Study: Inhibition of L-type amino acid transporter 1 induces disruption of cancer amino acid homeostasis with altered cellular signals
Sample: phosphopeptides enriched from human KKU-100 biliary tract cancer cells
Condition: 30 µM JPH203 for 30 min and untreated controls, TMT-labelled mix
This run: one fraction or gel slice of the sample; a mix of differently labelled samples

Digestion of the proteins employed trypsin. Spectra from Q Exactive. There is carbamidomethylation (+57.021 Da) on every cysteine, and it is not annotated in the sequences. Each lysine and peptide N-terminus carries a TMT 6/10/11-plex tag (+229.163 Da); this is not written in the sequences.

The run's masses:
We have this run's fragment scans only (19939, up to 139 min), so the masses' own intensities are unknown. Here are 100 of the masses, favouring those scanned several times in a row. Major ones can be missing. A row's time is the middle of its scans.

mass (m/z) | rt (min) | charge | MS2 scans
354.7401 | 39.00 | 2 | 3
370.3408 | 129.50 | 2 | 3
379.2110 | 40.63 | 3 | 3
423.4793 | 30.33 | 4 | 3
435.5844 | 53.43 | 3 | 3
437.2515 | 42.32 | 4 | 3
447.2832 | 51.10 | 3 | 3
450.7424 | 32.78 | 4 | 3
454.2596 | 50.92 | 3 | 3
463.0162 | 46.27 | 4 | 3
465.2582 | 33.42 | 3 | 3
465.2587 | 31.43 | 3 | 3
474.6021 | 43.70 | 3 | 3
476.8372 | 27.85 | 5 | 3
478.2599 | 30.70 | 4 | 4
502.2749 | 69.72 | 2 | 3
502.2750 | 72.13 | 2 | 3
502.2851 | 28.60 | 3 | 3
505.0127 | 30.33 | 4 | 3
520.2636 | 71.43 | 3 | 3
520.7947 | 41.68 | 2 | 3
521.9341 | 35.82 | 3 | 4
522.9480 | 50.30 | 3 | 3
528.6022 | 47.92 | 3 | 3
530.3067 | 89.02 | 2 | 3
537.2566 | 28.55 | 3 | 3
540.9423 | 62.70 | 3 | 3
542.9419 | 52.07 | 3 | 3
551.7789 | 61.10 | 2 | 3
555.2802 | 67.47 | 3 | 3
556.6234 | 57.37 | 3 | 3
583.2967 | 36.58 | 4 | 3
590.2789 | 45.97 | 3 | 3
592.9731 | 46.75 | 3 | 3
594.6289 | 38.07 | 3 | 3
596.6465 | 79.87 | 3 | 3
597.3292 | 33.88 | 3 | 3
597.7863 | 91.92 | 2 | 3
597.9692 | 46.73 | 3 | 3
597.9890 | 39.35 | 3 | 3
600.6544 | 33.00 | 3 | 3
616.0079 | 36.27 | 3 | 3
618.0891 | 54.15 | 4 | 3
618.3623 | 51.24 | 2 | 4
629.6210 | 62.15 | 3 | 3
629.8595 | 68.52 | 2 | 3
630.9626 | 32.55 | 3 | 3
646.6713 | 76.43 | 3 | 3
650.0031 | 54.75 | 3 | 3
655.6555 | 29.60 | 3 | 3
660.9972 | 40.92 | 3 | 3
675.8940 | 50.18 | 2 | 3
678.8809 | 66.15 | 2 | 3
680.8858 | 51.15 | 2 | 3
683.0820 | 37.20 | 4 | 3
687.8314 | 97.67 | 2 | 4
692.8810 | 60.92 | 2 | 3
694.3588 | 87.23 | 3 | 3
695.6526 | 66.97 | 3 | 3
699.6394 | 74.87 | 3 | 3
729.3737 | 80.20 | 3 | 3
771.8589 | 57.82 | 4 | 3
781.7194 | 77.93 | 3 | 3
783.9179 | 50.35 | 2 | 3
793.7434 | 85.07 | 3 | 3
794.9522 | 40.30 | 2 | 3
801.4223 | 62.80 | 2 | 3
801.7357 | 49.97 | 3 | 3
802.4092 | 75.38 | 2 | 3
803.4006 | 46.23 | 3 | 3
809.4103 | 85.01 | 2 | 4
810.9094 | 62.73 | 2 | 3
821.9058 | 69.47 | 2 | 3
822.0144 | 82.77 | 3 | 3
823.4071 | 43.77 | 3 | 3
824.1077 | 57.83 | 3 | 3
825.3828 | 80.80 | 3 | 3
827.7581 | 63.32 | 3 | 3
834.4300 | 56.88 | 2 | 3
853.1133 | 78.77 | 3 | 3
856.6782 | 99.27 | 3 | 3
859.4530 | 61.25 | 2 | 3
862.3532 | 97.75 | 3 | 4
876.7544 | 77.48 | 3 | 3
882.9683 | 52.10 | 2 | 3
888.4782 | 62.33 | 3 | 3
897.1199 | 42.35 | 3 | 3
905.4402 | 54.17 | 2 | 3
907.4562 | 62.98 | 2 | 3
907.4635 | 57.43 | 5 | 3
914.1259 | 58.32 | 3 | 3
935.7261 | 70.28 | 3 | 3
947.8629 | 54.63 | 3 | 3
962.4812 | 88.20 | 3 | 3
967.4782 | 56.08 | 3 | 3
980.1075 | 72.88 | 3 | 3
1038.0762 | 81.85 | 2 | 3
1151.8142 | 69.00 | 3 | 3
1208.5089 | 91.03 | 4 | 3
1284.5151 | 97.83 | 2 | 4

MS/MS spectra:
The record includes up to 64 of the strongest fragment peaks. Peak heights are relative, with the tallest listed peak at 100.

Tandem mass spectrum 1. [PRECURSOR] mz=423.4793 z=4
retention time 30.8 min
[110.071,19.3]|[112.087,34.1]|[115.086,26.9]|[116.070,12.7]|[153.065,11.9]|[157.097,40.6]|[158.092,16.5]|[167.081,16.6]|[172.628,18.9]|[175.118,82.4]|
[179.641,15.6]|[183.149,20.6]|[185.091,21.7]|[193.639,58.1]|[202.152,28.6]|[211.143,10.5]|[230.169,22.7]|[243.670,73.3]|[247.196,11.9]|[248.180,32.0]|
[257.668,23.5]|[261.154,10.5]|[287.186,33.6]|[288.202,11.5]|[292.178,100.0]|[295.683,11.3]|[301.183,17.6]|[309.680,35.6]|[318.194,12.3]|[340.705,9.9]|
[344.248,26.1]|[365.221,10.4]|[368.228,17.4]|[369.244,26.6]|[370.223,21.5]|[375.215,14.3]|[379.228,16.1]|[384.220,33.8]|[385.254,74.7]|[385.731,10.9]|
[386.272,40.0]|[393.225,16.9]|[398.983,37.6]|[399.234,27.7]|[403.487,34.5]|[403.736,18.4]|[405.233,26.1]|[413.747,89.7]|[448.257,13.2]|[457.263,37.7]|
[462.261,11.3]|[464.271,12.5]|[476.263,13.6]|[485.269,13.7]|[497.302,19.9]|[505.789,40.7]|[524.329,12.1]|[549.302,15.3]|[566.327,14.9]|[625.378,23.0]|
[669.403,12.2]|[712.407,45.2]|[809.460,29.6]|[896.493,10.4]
Hits:
1. RQS[Phospho]PSPSTRPIR: 0.99
Annotation: [(292.178, "b3-H3PO4²⁺"), (413.747, "y7²⁺"), (175.118, "y1"), (385.254, "y3"), (193.639, "b1²⁺"), (712.407, "y6-NH3"), (505.789, "y9²⁺"), (157.097, "int(PS-CO)"), (386.272, "b1"), (457.263, "y8²⁺"), (398.983, "precursor-H3PO4⁴⁺"), (112.087, "R-NH3 immonium"), (384.220, "b5-H3PO4²⁺"), (809.460, "y7-NH3"), (399.234, "precursor-H3PO4⁴⁺ isotope"), (405.233, "y7-NH3²⁺"), (257.668, "b2²⁺"), (625.378, "y5-NH3"), (230.169, "intact tag"), (185.091, "int(PS)"), (183.149, "int(PI-CO)"), (497.302, "b2-NH3"), (368.228, "y3-NH3"), (167.081, "int(PS-H2O)"), (158.092, "y1-NH3"), (476.263, "b7-H3PO4²⁺"), (448.257, "y8-H2O²⁺"), (524.329, "y4-NH3"), (288.202, "y2"), (211.143, "int(PI)"), (896.493, "y8-NH3"), (365.221, "y6²⁺"), (340.705, "b4-H3PO4²⁺")]

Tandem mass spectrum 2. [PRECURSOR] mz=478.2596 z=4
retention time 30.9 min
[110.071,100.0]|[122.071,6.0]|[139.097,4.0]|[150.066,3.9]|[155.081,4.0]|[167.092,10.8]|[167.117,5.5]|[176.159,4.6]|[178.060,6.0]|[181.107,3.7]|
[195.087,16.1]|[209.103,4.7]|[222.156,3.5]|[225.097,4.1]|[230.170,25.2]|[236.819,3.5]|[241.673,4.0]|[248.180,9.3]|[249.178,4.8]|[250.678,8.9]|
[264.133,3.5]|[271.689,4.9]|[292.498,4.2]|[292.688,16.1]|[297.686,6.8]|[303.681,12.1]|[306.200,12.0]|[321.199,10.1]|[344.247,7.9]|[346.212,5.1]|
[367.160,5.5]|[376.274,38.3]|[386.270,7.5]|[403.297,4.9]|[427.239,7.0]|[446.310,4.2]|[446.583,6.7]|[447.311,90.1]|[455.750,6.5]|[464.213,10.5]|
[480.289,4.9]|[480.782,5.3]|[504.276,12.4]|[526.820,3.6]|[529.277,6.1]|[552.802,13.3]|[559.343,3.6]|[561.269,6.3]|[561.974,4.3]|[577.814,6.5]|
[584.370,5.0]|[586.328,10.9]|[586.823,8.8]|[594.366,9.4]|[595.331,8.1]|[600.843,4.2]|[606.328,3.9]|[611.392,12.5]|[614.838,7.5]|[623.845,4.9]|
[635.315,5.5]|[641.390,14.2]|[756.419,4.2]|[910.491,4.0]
Hits:
1. RRS[Phospho]PPPGPDGHAK: 0.99
Annotation: [(110.071, "H immonium"), (447.311, "y2"), (376.274, "y1"), (230.170, "intact tag"), (195.087, "int(GH)"), (292.688, "y3²⁺"), (641.390, "y4"), (552.802, "y9²⁺"), (611.392, "b3-H3PO4"), (504.276, "y8²⁺"), (306.200, "b3-H3PO4²⁺"), (586.328, "b9-H3PO4²⁺"), (167.092, "int(GH-CO)"), (464.213, "int(PPGPD)"), (321.199, "y4²⁺"), (386.270, "b1"), (614.838, "b10-H3PO4²⁺"), (427.239, "y6²⁺"), (455.750, "y7²⁺"), (529.277, "b7²⁺"), (367.160, "int(PGPD)"), (635.315, "b9²⁺"), (584.370, "y3"), (271.689, "b2²⁺"), (480.289, "b7-H3PO4²⁺"), (209.103, "int(HA)"), (756.419, "y5"), (910.491, "y7"), (155.081, "int(PG)"), (181.107, "int(HA-CO)")]

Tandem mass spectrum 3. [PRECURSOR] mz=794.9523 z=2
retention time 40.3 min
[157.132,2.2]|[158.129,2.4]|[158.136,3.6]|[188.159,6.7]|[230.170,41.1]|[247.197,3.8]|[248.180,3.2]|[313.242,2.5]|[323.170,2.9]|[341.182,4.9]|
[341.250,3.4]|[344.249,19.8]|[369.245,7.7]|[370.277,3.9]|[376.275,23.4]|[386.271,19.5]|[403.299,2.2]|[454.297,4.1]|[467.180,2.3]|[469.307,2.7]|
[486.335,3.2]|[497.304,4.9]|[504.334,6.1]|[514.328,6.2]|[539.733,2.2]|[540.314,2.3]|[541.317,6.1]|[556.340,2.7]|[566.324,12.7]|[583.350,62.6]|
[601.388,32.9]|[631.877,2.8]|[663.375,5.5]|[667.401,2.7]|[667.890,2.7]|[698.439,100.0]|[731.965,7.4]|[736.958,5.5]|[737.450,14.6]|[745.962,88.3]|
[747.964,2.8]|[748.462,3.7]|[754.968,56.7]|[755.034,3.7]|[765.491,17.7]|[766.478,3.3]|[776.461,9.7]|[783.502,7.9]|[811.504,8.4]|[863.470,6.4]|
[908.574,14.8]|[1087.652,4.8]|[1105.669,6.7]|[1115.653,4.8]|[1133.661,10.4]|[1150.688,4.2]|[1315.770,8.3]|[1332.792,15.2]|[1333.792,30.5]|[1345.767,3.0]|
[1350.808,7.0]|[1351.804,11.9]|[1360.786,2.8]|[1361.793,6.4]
Hits:
1. RQS[Phospho]PLPPQK: 0.99
Annotation: [(698.439, "y4"), (745.962, "precursor-H3PO4²⁺"), (583.350, "b3-H3PO4"), (230.170, "intact tag"), (601.388, "y3"), (376.275, "y1"), (386.271, "b1"), (908.574, "y6"), (514.328, "b2"), (504.334, "y2"), (497.304, "b2-NH3"), (1115.653, "b8-H3PO4"), (486.335, "a2"), (323.170, "int(PPQ)")]

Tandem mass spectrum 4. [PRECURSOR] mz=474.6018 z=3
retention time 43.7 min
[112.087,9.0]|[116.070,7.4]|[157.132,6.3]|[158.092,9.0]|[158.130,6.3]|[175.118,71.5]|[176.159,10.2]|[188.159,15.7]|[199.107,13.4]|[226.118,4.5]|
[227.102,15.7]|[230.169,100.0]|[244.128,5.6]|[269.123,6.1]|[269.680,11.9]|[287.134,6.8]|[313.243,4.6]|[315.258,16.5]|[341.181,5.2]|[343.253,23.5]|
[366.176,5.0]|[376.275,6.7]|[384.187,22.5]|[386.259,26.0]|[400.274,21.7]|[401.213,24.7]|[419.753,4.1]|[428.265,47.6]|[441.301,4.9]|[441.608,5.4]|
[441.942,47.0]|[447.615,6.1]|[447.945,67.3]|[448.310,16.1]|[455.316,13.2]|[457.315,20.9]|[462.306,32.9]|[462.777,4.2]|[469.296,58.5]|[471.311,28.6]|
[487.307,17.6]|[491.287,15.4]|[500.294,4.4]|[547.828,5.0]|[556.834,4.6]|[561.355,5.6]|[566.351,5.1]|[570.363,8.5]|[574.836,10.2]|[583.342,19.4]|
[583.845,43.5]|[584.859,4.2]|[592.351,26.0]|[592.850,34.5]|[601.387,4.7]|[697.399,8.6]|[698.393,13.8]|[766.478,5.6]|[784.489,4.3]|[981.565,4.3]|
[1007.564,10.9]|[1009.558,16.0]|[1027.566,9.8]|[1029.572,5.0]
Hits:
1. LGS[Phospho]PKPER: 0.99
Annotation: [(230.169, "intact tag"), (175.118, "y1"), (469.296, "b3-H3PO4"), (428.265, "y5²⁺"), (441.942, "precursor-H3PO4³⁺"), (462.306, "b5-H3PO4²⁺"), (401.213, "y3"), (343.253, "b1"), (384.187, "y3-NH3"), (400.274, "b2"), (315.258, "a1"), (491.287, "y7-H3PO4²⁺"), (112.087, "R-NH3 immonium"), (158.092, "y1-NH3"), (287.134, "y2-NH3"), (566.351, "b4-H3PO4"), (981.565, "y7-H3PO4"), (462.777, "y6-H3PO4²⁺"), (419.753, "y5-NH3²⁺")]

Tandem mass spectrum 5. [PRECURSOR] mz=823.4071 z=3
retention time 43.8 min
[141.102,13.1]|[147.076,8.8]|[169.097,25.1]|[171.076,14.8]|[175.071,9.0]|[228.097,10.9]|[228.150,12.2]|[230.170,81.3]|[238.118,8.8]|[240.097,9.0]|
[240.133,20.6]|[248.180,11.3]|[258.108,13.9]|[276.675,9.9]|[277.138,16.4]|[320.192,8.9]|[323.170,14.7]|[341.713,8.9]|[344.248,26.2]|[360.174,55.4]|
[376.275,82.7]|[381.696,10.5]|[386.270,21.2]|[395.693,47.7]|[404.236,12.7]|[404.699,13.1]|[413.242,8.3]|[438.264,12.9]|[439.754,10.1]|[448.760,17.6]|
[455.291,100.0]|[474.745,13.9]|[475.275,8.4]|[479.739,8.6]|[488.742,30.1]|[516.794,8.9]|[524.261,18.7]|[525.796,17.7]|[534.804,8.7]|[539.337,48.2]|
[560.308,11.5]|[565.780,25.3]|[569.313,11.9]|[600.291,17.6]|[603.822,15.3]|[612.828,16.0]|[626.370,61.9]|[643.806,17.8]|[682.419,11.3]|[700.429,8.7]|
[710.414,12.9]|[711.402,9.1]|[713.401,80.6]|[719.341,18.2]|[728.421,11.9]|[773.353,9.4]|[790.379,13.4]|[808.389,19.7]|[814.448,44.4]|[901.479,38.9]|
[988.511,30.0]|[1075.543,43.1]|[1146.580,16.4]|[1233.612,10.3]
Hits:
1. RS[Phospho]PSAPAATSSASSSTSSYK: 0.99
Annotation: [(455.291, "b2-H3PO4"), (376.275, "y1"), (230.170, "intact tag"), (713.401, "y4"), (626.370, "y3"), (360.174, "b4-H2O²⁺"), (539.337, "y2"), (395.693, "b5-H2O²⁺"), (814.448, "y5"), (1075.543, "y8"), (901.479, "y6"), (488.742, "b7²⁺"), (988.511, "y7"), (565.780, "b9-H2O²⁺"), (169.097, "int(AP)"), (386.270, "b1"), (240.133, "int(APA)"), (808.389, "b5"), (524.261, "b8²⁺"), (719.341, "b4-H2O"), (525.796, "b9-H3PO4²⁺"), (277.138, "b2²⁺"), (1146.580, "y9"), (612.828, "b11-H3PO4²⁺"), (790.379, "b5-H2O"), (141.102, "int(AP-CO)"), (404.699, "b5²⁺"), (710.414, "b5-H3PO4"), (404.236, "b6-H3PO4²⁺"), (228.150, "b2-H3PO4²⁺"), (569.313, "b10-H3PO4²⁺"), (1233.612, "y10"), (439.754, "b7-H3PO4²⁺"), (276.675, "b3-H3PO4²⁺"), (175.071, "int(SS)"), (320.192, "b4-H3PO4²⁺"), (147.076, "int(SS-CO)"), (479.739, "b7-H2O²⁺"), (475.275, "b8-H3PO4²⁺")]

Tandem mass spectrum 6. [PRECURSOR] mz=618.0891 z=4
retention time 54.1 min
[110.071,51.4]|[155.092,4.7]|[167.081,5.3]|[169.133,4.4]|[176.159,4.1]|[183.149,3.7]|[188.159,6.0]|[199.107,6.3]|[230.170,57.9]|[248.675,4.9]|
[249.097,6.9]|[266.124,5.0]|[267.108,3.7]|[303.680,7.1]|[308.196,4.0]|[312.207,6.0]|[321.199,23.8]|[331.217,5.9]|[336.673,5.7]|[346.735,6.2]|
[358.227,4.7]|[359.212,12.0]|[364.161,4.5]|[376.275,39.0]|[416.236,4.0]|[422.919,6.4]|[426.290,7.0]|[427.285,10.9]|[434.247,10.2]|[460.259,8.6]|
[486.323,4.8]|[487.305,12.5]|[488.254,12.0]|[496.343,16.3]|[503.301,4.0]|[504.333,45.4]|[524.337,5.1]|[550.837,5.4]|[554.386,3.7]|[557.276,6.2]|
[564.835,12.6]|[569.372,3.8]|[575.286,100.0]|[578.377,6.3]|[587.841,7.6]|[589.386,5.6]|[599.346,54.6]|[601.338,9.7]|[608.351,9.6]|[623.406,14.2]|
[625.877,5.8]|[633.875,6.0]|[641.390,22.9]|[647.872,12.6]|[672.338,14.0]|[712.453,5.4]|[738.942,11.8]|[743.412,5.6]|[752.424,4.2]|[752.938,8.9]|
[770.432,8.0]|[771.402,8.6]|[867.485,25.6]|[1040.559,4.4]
Hits:
1. ETDPVKS[Phospho]PPLPEHQK: 0.99
Annotation: [(575.286, "b3"), (230.170, "intact tag"), (599.346, "b7-H3PO4²⁺"), (110.071, "H immonium"), (504.333, "y2"), (376.275, "y1"), (867.485, "y5"), (321.199, "y3²⁺"), (641.390, "y3"), (672.338, "b4"), (647.872, "b8-H3PO4²⁺"), (564.835, "b6²⁺"), (487.305, "y2-NH3"), (359.212, "b1"), (434.247, "y5²⁺"), (752.938, "b10-H3PO4²⁺"), (771.402, "b5"), (460.259, "b2"), (770.432, "y4"), (587.841, "y8²⁺"), (249.097, "int(EH-H2O)"), (557.276, "b3-H2O"), (331.217, "a1"), (743.412, "a5"), (266.124, "int(HQ)"), (486.323, "y2-H2O"), (364.161, "int(PEH)"), (752.424, "y4-H2O"), (308.196, "int(PPL)"), (267.108, "int(EH)"), (554.386, "int(PVK)")]

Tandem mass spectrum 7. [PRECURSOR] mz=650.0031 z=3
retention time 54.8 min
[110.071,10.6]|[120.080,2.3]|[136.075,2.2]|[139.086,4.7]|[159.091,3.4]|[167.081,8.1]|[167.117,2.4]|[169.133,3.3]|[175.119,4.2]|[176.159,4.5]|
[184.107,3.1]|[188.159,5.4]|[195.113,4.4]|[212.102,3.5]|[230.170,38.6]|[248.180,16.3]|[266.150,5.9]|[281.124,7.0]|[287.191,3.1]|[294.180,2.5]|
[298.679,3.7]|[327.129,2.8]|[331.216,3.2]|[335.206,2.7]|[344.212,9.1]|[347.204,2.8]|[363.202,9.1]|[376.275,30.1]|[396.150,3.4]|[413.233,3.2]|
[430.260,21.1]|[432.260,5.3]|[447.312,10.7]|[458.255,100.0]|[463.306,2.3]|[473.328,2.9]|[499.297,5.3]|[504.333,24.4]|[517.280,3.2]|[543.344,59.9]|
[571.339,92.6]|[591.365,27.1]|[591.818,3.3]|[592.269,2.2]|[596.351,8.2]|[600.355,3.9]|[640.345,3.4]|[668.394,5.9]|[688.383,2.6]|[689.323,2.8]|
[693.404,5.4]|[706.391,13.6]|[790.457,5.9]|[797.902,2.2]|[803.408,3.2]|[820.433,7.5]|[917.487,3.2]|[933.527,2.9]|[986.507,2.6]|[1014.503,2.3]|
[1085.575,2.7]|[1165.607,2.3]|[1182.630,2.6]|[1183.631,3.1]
Hits:
1. GGNLPPVS[Phospho]PNDSGAK: 0.99
Annotation: [(458.255, "b3"), (571.339, "b4"), (543.344, "a4"), (230.170, "intact tag"), (376.275, "y1"), (591.365, "y4"), (504.333, "y3"), (430.260, "a3"), (706.391, "y5"), (447.312, "y2"), (344.212, "b2"), (820.433, "y6"), (668.394, "b5"), (195.113, "int(PP)"), (212.102, "int(PN)"), (640.345, "y11-H3PO4²⁺"), (591.818, "y10-H3PO4²⁺"), (917.487, "y7"), (803.408, "y6-NH3"), (1183.631, "y10-H3PO4 isotope"), (287.191, "b1"), (184.107, "int(PN-CO)"), (933.527, "b8-H3PO4"), (327.129, "int(PND)"), (1085.575, "y9-H3PO4"), (1182.630, "y10-H3PO4"), (986.507, "y8-H3PO4"), (688.383, "y5-H2O"), (294.180, "int(PPV)"), (167.117, "int(PP-CO)")]

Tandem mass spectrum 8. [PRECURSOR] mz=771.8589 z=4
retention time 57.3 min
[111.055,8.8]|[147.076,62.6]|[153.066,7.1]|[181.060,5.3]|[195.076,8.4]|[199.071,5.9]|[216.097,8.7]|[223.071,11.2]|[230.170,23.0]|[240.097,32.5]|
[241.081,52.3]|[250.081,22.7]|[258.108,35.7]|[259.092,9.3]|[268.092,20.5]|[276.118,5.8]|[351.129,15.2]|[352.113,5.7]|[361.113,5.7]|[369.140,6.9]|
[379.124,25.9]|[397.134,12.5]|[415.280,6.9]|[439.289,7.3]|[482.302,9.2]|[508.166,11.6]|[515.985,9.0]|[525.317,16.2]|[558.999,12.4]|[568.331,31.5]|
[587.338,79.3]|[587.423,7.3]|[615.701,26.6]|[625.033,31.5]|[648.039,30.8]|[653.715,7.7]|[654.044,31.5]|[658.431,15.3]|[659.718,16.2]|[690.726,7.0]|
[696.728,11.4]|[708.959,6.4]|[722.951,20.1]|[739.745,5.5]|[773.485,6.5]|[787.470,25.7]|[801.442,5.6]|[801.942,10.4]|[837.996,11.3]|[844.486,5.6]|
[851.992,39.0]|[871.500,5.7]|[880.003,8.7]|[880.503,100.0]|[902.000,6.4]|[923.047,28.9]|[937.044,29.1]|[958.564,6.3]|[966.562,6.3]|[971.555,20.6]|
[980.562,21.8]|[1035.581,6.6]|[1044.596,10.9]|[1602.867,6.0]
Hits:
1. KLEKEEEEGISQES[Phospho]S[Phospho]EEEQ: 0.60
2. KLEKEEEEGIS[Phospho]QESS[Phospho]EEEQ: 0.20
3. KLEKEEEEGIS[Phospho]QES[Phospho]SEEEQ: 0.15
Localization is not certain.
Annotation, assuming the first: [(880.503, "b9²⁺"), (587.338, "b9³⁺"), (147.076, "y1"), (851.992, "b8²⁺"), (258.108, "y2-H2O"), (625.033, "b10³⁺"), (568.331, "b8³⁺"), (654.044, "b11³⁺"), (937.044, "b10²⁺"), (787.470, "b7²⁺"), (230.170, "intact tag"), (980.562, "b11²⁺"), (971.555, "b11-H2O²⁺"), (722.951, "b6²⁺"), (525.317, "b7³⁺"), (658.431, "b5²⁺"), (696.728, "b12³⁺"), (1044.596, "b12²⁺"), (259.092, "y2-NH3"), (482.302, "b6³⁺"), (216.097, "int(SQ)"), (587.423, "b1"), (439.289, "b5³⁺"), (415.280, "b3²⁺"), (1035.581, "b12-H2O²⁺"), (276.118, "y2"), (871.500, "b9-H2O²⁺"), (739.745, "b13³⁺")]

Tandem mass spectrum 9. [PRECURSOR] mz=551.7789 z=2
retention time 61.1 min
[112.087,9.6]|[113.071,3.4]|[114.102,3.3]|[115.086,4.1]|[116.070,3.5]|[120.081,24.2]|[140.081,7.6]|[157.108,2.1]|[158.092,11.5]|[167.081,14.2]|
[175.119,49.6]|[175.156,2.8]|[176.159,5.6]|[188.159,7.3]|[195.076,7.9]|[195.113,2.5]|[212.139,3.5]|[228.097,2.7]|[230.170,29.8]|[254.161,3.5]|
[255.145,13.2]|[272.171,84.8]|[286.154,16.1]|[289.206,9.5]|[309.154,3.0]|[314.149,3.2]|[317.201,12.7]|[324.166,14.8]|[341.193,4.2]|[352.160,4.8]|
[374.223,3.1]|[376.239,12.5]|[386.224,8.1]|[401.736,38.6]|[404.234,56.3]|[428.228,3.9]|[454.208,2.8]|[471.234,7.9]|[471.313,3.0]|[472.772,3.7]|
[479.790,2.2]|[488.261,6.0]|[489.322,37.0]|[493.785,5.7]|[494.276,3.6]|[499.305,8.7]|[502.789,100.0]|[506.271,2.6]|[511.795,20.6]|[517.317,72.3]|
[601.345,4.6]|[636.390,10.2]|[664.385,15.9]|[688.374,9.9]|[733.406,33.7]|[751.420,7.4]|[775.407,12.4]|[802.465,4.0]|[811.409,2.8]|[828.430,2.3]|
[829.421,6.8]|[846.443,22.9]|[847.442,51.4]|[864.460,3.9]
Hits:
1. SSLFS[Phospho]PR: 0.99
Annotation: [(502.789, "precursor-H3PO4²⁺"), (272.171, "y2"), (517.317, "b3"), (404.234, "b2"), (175.119, "y1"), (489.322, "a3"), (733.406, "b5-H3PO4"), (230.170, "intact tag"), (120.081, "F immonium"), (664.385, "b4"), (255.145, "y2-NH3"), (317.201, "b1"), (376.239, "a2"), (158.092, "y1-NH3"), (636.390, "a4"), (688.374, "y6-H3PO4"), (112.087, "R-NH3 immonium"), (289.206, "a1"), (499.305, "b3-H2O"), (386.224, "b2-H2O"), (488.261, "y4-H3PO4"), (601.345, "y5-H3PO4"), (341.193, "y3-H3PO4"), (254.161, "y2-H2O"), (157.108, "y1-H2O")]

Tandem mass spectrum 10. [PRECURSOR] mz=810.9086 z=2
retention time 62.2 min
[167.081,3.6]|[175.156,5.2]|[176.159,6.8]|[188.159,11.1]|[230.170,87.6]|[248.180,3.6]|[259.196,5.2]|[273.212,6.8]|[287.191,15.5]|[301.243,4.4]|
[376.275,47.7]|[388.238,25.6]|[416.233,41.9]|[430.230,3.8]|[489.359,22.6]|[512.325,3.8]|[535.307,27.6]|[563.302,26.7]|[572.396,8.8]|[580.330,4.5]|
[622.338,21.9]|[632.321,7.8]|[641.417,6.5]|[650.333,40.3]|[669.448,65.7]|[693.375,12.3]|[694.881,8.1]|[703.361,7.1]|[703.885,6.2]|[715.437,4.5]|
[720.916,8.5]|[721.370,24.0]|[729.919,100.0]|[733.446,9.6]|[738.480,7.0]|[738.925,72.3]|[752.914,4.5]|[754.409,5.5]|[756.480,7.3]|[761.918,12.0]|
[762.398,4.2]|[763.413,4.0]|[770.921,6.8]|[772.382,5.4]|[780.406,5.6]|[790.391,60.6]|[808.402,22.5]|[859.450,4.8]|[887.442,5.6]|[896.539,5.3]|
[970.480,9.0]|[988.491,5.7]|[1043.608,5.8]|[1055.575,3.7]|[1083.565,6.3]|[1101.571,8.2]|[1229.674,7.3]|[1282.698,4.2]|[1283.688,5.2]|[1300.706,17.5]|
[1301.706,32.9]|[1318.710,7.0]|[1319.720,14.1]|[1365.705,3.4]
Hits:
1. GEFSAS[Phospho]PM[Oxidation]LK: 0.99
Annotation: [(230.170, "intact tag"), (669.448, "y4-CH4SO"), (790.391, "b6-H3PO4"), (376.275, "y1"), (416.233, "b2"), (650.333, "b4"), (535.307, "a3"), (563.302, "b3"), (388.238, "a2"), (721.370, "b5"), (489.359, "y2"), (622.338, "a4"), (287.191, "b1"), (693.375, "a5"), (761.918, "precursor-H3PO4²⁺"), (733.446, "y4"), (572.396, "y3-CH4SO"), (632.321, "b4-H2O"), (703.361, "b5-H2O"), (887.442, "b7-H3PO4"), (259.196, "a1"), (715.437, "y4-H2O")]

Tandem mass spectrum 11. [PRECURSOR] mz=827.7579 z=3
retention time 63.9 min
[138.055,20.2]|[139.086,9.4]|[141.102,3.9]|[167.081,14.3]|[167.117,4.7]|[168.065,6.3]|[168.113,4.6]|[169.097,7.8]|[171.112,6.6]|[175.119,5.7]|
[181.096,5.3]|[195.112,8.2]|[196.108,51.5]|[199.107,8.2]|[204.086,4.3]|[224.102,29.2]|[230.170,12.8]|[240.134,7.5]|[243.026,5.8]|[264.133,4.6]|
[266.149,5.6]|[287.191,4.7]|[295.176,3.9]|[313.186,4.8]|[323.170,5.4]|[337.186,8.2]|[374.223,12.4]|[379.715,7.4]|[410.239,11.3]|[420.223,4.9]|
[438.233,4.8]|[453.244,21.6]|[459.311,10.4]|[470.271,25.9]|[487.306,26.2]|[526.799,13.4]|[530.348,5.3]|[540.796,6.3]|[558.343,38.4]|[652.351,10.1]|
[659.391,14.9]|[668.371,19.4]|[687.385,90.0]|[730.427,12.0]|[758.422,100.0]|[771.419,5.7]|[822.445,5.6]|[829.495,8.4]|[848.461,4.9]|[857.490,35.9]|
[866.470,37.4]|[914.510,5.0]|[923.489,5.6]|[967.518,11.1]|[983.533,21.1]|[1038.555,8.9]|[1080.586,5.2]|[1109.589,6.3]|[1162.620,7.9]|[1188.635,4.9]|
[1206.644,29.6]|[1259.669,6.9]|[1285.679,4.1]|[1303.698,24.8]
Hits:
1. GSLAEAVGS[Phospho]PPPAATPTPTPPTR: 0.99
Annotation: [(758.422, "b6"), (687.385, "b5"), (558.343, "b4"), (866.470, "y8"), (857.490, "b7"), (1206.644, "y12"), (487.306, "b3"), (470.271, "y4"), (1303.698, "y13"), (453.244, "y4-NH3"), (983.533, "b9-H3PO4"), (668.371, "y6"), (659.391, "a5"), (230.170, "intact tag"), (374.223, "b2"), (730.427, "a6"), (967.518, "y9"), (459.311, "a3"), (652.351, "y13²⁺"), (1038.555, "y10"), (829.495, "a7"), (337.186, "int(PPAA)"), (199.107, "int(TP)"), (195.112, "int(PP)"), (169.097, "int(PA)"), (240.134, "int(PAA)"), (171.112, "int(AV)"), (1109.589, "y11"), (175.119, "y1"), (266.149, "int(PPA)"), (530.348, "a4"), (181.096, "int(TP-H2O)"), (1080.586, "b10-H3PO4"), (914.510, "b8"), (848.461, "y8-H2O"), (1188.635, "y12-H2O"), (438.233, "int(PPAAT)"), (287.191, "b1"), (167.117, "int(PP-CO)"), (1285.679, "y13-H2O"), (141.102, "int(PA-CO)")]

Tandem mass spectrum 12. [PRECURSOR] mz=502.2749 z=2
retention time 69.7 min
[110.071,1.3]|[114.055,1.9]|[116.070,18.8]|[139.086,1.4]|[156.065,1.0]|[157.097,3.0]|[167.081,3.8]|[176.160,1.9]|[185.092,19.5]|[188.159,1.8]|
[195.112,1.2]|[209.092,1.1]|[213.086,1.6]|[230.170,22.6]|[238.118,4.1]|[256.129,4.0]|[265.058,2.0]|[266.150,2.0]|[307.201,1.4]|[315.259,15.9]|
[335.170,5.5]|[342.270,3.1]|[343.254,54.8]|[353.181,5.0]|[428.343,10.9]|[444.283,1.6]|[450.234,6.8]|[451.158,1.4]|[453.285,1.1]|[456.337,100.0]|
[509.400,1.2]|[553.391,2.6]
Hits:
1. LLPPAS[Phospho]P: 0.45
2. ILPPAS[Phospho]P: 0.45
3. LIPPAS[Phospho]P: 0.10
The I/L forms fit the peaks equally well.
Annotation, assuming the first: [(456.337, "b2"), (343.254, "b1"), (230.170, "intact tag"), (185.092, "y2-H3PO4"), (116.070, "y1"), (315.259, "a1"), (428.343, "a2"), (450.234, "y5-H3PO4"), (353.181, "y4-H3PO4"), (256.129, "y3-H3PO4"), (553.391, "b3"), (266.150, "int(PPA)"), (265.058, "y2-H2O"), (451.158, "y4"), (195.112, "int(PP)"), (453.285, "precursor-H3PO4²⁺")]

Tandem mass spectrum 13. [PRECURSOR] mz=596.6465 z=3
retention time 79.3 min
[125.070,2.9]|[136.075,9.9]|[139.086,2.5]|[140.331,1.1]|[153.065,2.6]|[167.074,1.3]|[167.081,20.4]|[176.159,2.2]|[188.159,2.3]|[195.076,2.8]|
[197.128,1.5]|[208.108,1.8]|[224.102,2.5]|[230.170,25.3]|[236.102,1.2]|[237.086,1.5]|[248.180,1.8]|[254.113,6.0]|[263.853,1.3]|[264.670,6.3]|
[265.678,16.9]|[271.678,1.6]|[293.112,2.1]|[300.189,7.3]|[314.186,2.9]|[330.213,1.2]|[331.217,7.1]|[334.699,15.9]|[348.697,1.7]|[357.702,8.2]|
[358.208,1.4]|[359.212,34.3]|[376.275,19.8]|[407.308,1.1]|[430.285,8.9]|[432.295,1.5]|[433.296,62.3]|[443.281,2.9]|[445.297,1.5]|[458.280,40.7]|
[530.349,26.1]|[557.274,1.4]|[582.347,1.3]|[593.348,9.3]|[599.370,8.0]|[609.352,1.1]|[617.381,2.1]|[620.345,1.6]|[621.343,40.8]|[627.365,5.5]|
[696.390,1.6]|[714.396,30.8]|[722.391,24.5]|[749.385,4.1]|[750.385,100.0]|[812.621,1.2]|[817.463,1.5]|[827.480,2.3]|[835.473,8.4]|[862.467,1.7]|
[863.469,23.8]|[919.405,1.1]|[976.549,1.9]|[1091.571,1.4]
Hits:
1. EVYELLDS[Phospho]PGK: 0.99
Annotation: [(750.385, "b4"), (433.296, "y2"), (621.343, "b3"), (458.280, "b2"), (359.212, "b1"), (714.396, "y5-H3PO4"), (530.349, "y3"), (230.170, "intact tag"), (722.391, "a4"), (863.469, "b5"), (376.275, "y1"), (265.678, "y3²⁺"), (136.075, "Y immonium"), (593.348, "a3"), (430.285, "a2"), (835.473, "a5"), (357.702, "y5-H3PO4²⁺"), (599.370, "y4-H3PO4"), (300.189, "y4-H3PO4²⁺"), (331.217, "a1"), (827.480, "y6-H3PO4"), (293.112, "int(YE)"), (976.549, "b6"), (1091.571, "b7")]

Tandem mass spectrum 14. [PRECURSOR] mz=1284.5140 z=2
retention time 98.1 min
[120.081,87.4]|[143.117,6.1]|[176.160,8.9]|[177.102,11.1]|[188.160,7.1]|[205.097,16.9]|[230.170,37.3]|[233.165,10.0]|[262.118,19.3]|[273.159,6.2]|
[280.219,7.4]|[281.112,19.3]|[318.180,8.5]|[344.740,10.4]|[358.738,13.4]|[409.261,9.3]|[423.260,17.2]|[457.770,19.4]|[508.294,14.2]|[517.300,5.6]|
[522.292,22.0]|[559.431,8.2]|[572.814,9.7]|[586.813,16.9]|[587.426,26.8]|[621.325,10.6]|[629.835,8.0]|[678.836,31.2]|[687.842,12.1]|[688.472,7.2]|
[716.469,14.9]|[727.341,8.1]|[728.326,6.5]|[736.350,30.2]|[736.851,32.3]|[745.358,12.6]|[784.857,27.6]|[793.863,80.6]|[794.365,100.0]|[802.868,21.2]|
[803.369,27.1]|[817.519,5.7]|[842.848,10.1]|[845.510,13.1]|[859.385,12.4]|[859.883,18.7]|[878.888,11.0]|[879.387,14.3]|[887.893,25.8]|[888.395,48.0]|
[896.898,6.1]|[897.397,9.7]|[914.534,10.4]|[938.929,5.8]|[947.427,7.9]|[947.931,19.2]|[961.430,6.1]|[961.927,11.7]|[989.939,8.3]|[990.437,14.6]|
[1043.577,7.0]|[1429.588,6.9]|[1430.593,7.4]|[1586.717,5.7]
Hits:
1. KEES[Phospho]EES[Phospho]DDDMGFGLFD: 0.90
Annotation: [(120.081, "F immonium"), (230.170, "intact tag"), (587.426, "b1"), (281.112, "y2"), (716.469, "b2"), (845.510, "b3"), (914.534, "b4-H3PO4"), (842.848, "b10-H3PO4²⁺"), (559.431, "a1"), (688.472, "a2"), (1043.577, "b5-H3PO4"), (817.519, "a3")]

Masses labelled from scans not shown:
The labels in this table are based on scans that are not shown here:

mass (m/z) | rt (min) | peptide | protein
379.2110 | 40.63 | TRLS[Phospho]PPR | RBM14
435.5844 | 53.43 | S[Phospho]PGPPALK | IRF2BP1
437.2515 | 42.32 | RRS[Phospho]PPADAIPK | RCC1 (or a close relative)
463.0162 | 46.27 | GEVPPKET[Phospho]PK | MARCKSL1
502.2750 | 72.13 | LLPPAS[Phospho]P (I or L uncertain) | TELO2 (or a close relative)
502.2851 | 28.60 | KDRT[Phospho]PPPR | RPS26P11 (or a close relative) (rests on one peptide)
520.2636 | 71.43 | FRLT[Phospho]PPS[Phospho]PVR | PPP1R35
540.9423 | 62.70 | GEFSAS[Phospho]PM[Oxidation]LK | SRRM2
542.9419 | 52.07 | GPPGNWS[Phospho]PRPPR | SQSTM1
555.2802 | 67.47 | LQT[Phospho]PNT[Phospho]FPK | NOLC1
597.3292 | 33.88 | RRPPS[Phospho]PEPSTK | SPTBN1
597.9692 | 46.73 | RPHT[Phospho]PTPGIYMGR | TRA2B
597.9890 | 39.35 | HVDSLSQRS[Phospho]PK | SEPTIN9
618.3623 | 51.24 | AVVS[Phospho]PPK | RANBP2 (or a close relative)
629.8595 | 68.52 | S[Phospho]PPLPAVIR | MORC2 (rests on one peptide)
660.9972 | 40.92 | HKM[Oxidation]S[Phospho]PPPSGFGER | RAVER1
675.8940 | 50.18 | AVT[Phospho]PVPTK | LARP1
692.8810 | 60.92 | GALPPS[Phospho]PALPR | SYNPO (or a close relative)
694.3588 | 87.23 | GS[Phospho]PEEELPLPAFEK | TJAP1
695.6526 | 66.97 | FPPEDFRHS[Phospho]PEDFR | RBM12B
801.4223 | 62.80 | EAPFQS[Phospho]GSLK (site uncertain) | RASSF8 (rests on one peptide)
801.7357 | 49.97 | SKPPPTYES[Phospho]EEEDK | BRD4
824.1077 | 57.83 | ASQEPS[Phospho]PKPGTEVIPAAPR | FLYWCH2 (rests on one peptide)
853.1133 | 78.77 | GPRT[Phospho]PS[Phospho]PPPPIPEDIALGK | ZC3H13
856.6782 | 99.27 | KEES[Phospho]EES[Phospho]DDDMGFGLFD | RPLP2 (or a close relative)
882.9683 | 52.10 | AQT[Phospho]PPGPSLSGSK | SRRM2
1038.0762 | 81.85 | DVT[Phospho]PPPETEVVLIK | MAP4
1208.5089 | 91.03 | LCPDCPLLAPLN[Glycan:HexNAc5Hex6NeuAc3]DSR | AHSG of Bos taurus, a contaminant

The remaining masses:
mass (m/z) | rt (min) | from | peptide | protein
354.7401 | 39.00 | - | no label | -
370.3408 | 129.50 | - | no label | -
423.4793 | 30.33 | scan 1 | RQS[Phospho]PSPSTRPIR | SRRM1
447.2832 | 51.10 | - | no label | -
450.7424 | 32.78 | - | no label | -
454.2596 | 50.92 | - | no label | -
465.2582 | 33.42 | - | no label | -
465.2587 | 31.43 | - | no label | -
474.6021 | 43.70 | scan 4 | LGS[Phospho]PKPER | ZC3H18
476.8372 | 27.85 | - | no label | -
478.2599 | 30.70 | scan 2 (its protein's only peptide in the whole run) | RRS[Phospho]PPPGPDGHAK | WDR4 (rests on one peptide)
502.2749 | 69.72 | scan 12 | LLPPAS[Phospho]P (I or L uncertain) | TELO2 (or a close relative)
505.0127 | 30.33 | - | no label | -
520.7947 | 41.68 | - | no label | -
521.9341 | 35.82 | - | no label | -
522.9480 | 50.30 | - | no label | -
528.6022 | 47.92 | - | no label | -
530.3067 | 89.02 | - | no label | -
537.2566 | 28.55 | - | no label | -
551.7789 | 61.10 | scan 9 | SSLFS[Phospho]PR | MICAL3
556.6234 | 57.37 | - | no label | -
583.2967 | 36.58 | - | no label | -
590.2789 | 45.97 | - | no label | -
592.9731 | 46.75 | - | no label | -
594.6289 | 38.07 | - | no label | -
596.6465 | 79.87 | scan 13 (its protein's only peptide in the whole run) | EVYELLDS[Phospho]PGK | PAICS (rests on one peptide)
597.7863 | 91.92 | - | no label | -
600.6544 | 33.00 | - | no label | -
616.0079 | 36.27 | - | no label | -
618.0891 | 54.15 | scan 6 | ETDPVKS[Phospho]PPLPEHQK | CHAMP1
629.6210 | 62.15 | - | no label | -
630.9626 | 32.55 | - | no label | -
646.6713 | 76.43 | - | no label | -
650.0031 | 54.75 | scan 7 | GGNLPPVS[Phospho]PNDSGAK | TASOR
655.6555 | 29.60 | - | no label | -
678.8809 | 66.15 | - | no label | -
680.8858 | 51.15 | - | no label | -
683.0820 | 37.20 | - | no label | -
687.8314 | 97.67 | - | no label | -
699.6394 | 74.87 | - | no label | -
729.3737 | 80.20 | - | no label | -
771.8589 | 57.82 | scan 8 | KLEKEEEEGISQES[Phospho]S[Phospho]EEEQ (site uncertain) | HMGA1
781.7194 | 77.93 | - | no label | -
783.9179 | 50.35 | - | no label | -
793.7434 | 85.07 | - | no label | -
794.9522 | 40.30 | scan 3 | RQS[Phospho]PLPPQK | SET
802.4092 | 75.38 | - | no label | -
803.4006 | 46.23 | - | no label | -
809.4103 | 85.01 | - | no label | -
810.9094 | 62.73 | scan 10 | GEFSAS[Phospho]PM[Oxidation]LK | SRRM2
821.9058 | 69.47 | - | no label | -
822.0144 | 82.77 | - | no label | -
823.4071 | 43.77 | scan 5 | RS[Phospho]PSAPAATSSASSSTSSYK | LRRC41
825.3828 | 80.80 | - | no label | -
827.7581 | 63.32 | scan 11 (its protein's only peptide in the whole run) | GSLAEAVGS[Phospho]PPPAATPTPTPPTR | EPN1 (rests on one peptide)
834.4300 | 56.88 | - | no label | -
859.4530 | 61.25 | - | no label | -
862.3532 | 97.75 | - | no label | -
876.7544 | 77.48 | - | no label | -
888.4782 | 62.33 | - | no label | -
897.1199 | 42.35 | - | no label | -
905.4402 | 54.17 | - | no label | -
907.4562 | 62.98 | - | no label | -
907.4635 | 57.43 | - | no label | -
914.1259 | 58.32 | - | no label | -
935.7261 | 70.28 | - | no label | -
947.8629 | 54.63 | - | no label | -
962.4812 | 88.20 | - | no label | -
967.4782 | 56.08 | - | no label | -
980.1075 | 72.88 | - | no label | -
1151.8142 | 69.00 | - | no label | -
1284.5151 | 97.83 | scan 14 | KEES[Phospho]EES[Phospho]DDDMGFGLFD | RPLP2 (or a close relative)

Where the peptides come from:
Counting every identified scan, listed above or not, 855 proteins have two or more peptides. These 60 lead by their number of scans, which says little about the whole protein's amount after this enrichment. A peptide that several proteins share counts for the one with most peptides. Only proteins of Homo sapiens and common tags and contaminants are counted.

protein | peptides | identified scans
Serine/arginine repetitive matrix protein 2 (SRRM2, Q9UQ35) | 69 | 203
Serine/arginine repetitive matrix protein 1 (SRRM1, Q8IYB3) | 27 | 106
Nuclear ubiquitous casein and cyclin-dependent kinase substrate 1 (NUCKS1, Q9H1E3) | 10 | 54
Neuroblast differentiation-associated protein AHNAK (AHNAK, Q09666) | 26 | 51
TP53-binding protein 1 (TP53BP1, Q12888) | 19 | 51
Treacle protein (TCOF1, Q13428) | 16 | 50
Proliferation marker protein Ki-67 (MKI67, P46013) | 28 | 49
Microtubule-associated protein 1B (MAP1B, P46821) | 14 | 49
Thyroid hormone receptor-associated protein 3 (THRAP3, Q9Y2W1) | 13 | 49
Bcl-2-associated transcription factor 1 (BCLAF1, Q9NYF8) | 13 | 49
Plectin (PLEC, Q15149) | 13 | 45
Ataxin-2-like protein (ATXN2L, Q8WWM7) | 6 | 45
La-related protein 1 (LARP1, Q6PKG0) | 10 | 43
Microtubule-associated protein 4 (MAP4, P27816) | 7 | 38
Keratin, type II cytoskeletal 8 (KRT8, P05787) | 13 | 36
Cyclin-dependent kinase 12 (CDK12, Q9NYV4) | 10 | 33
LIM and calponin homology domains-containing protein 1 (LIMCH1, Q9UPQ0) | 10 | 30
Zinc finger CCCH domain-containing protein 13 (ZC3H13, Q5T200) | 12 | 29
Eukaryotic translation initiation factor 5B (EIF5B, O60841) | 6 | 29
Alpha-2-HS-glycoprotein (AHSG, P12763, Bos taurus), a common contaminant | 4 | 29
Isoform 2 of Synaptopodin (SYNPO, Q8N3V7-2) | 10 | 28
Ribosomal L1 domain-containing protein 1 (RSL1D1, O76021) | 9 | 28
Prelamin-A/C (LMNA, P02545) | 11 | 27
Activating transcription factor 7-interacting protein 1 (ATF7IP, Q6VMQ6) | 6 | 26
Serine/arginine-rich splicing factor 6 (SRSF6, Q13247) | 5 | 26
La-related protein 4 (LARP4, Q71RC2) | 4 | 26
Protein SET (SET, Q01105) | 3 | 26
Calnexin (CANX, P27824) | 5 | 25
Splicing factor, arginine/serine-rich 19 (SCAF1, Q9H7N4) | 8 | 24
Heat shock protein HSP 90-alpha (HSP90AA1, P07900) | 12 | 23
High mobility group protein HMG-I/HMG-Y (HMGA1, P17096) | 4 | 23
Isoform 4 of Splicing factor 1 (SF1, Q15637-4) (or a close relative) | 3 | 23
Nucleolar and coiled-body phosphoprotein 1 (NOLC1, Q14978) | 8 | 22
Band 4.1-like protein 1 (EPB41L1, Q9H4G0) | 7 | 22
Actin filament-associated protein 1 (AFAP1, Q8N556) | 6 | 22
Histone H1.4 (H1-4, P10412) | 4 | 22
Serrate RNA effector molecule homolog (SRRT, Q9BXP5) | 3 | 22
Nucleophosmin (NPM1, P06748) | 10 | 21
RNA-binding protein 14 (RBM14, Q96PK6) | 6 | 21
F-actin-uncapping protein LRRC16A (CARMIL1, Q5VZK9) | 6 | 21
Calcium-regulated heat-stable protein 1 (CARHSP1, Q9Y2V2) | 5 | 21
MARCKS-related protein (MARCKSL1, P49006) | 2 | 21
Nuclear receptor corepressor 2 (NCOR2, Q9Y618) | 10 | 20
Chromosome alignment-maintaining phosphoprotein 1 (CHAMP1, Q96JM3) | 9 | 20
Palmitoyltransferase ZDHHC5 (ZDHHC5, Q9C0B5) | 8 | 20
Stathmin (STMN1, P16949) | 4 | 20
Apoptotic chromatin condensation inducer in the nucleus (ACIN1, Q9UKV3) | 5 | 19
Large ribosomal subunit protein P2 (RPLP2, P05387) | 3 | 19
Uncharacterized protein KIAA1671 (KIAA1671, Q9BY89) | 12 | 18
Protein AHNAK2 (AHNAK2, Q8IVF2) | 11 | 18
Nuclear pore complex protein Nup153 (NUP153, P49790) | 10 | 18
E3 SUMO-protein ligase RanBP2 (RANBP2, P49792) | 9 | 18
Retinoblastoma-associated protein (RB1, P06400) | 5 | 18
Cyclin-dependent kinase 11A (CDK11A, Q9UQ88) (or a close relative) | 5 | 18
AF4/FMR2 family member 4 (AFF4, Q9UHB7) | 5 | 18
AP2-associated protein kinase 1 (AAK1, Q2M2I8) | 3 | 18
182 kDa tankyrase-1-binding protein (TNKS1BP1, Q9C0C2) | 11 | 17
DNA topoisomerase 2-beta (TOP2B, Q02880) | 5 | 17
Dihydropyrimidinase-related protein 2 (DPYSL2, Q16555) | 2 | 17
Isoform 4 of Plectin (PLEC, Q15149-4) | 2 | 17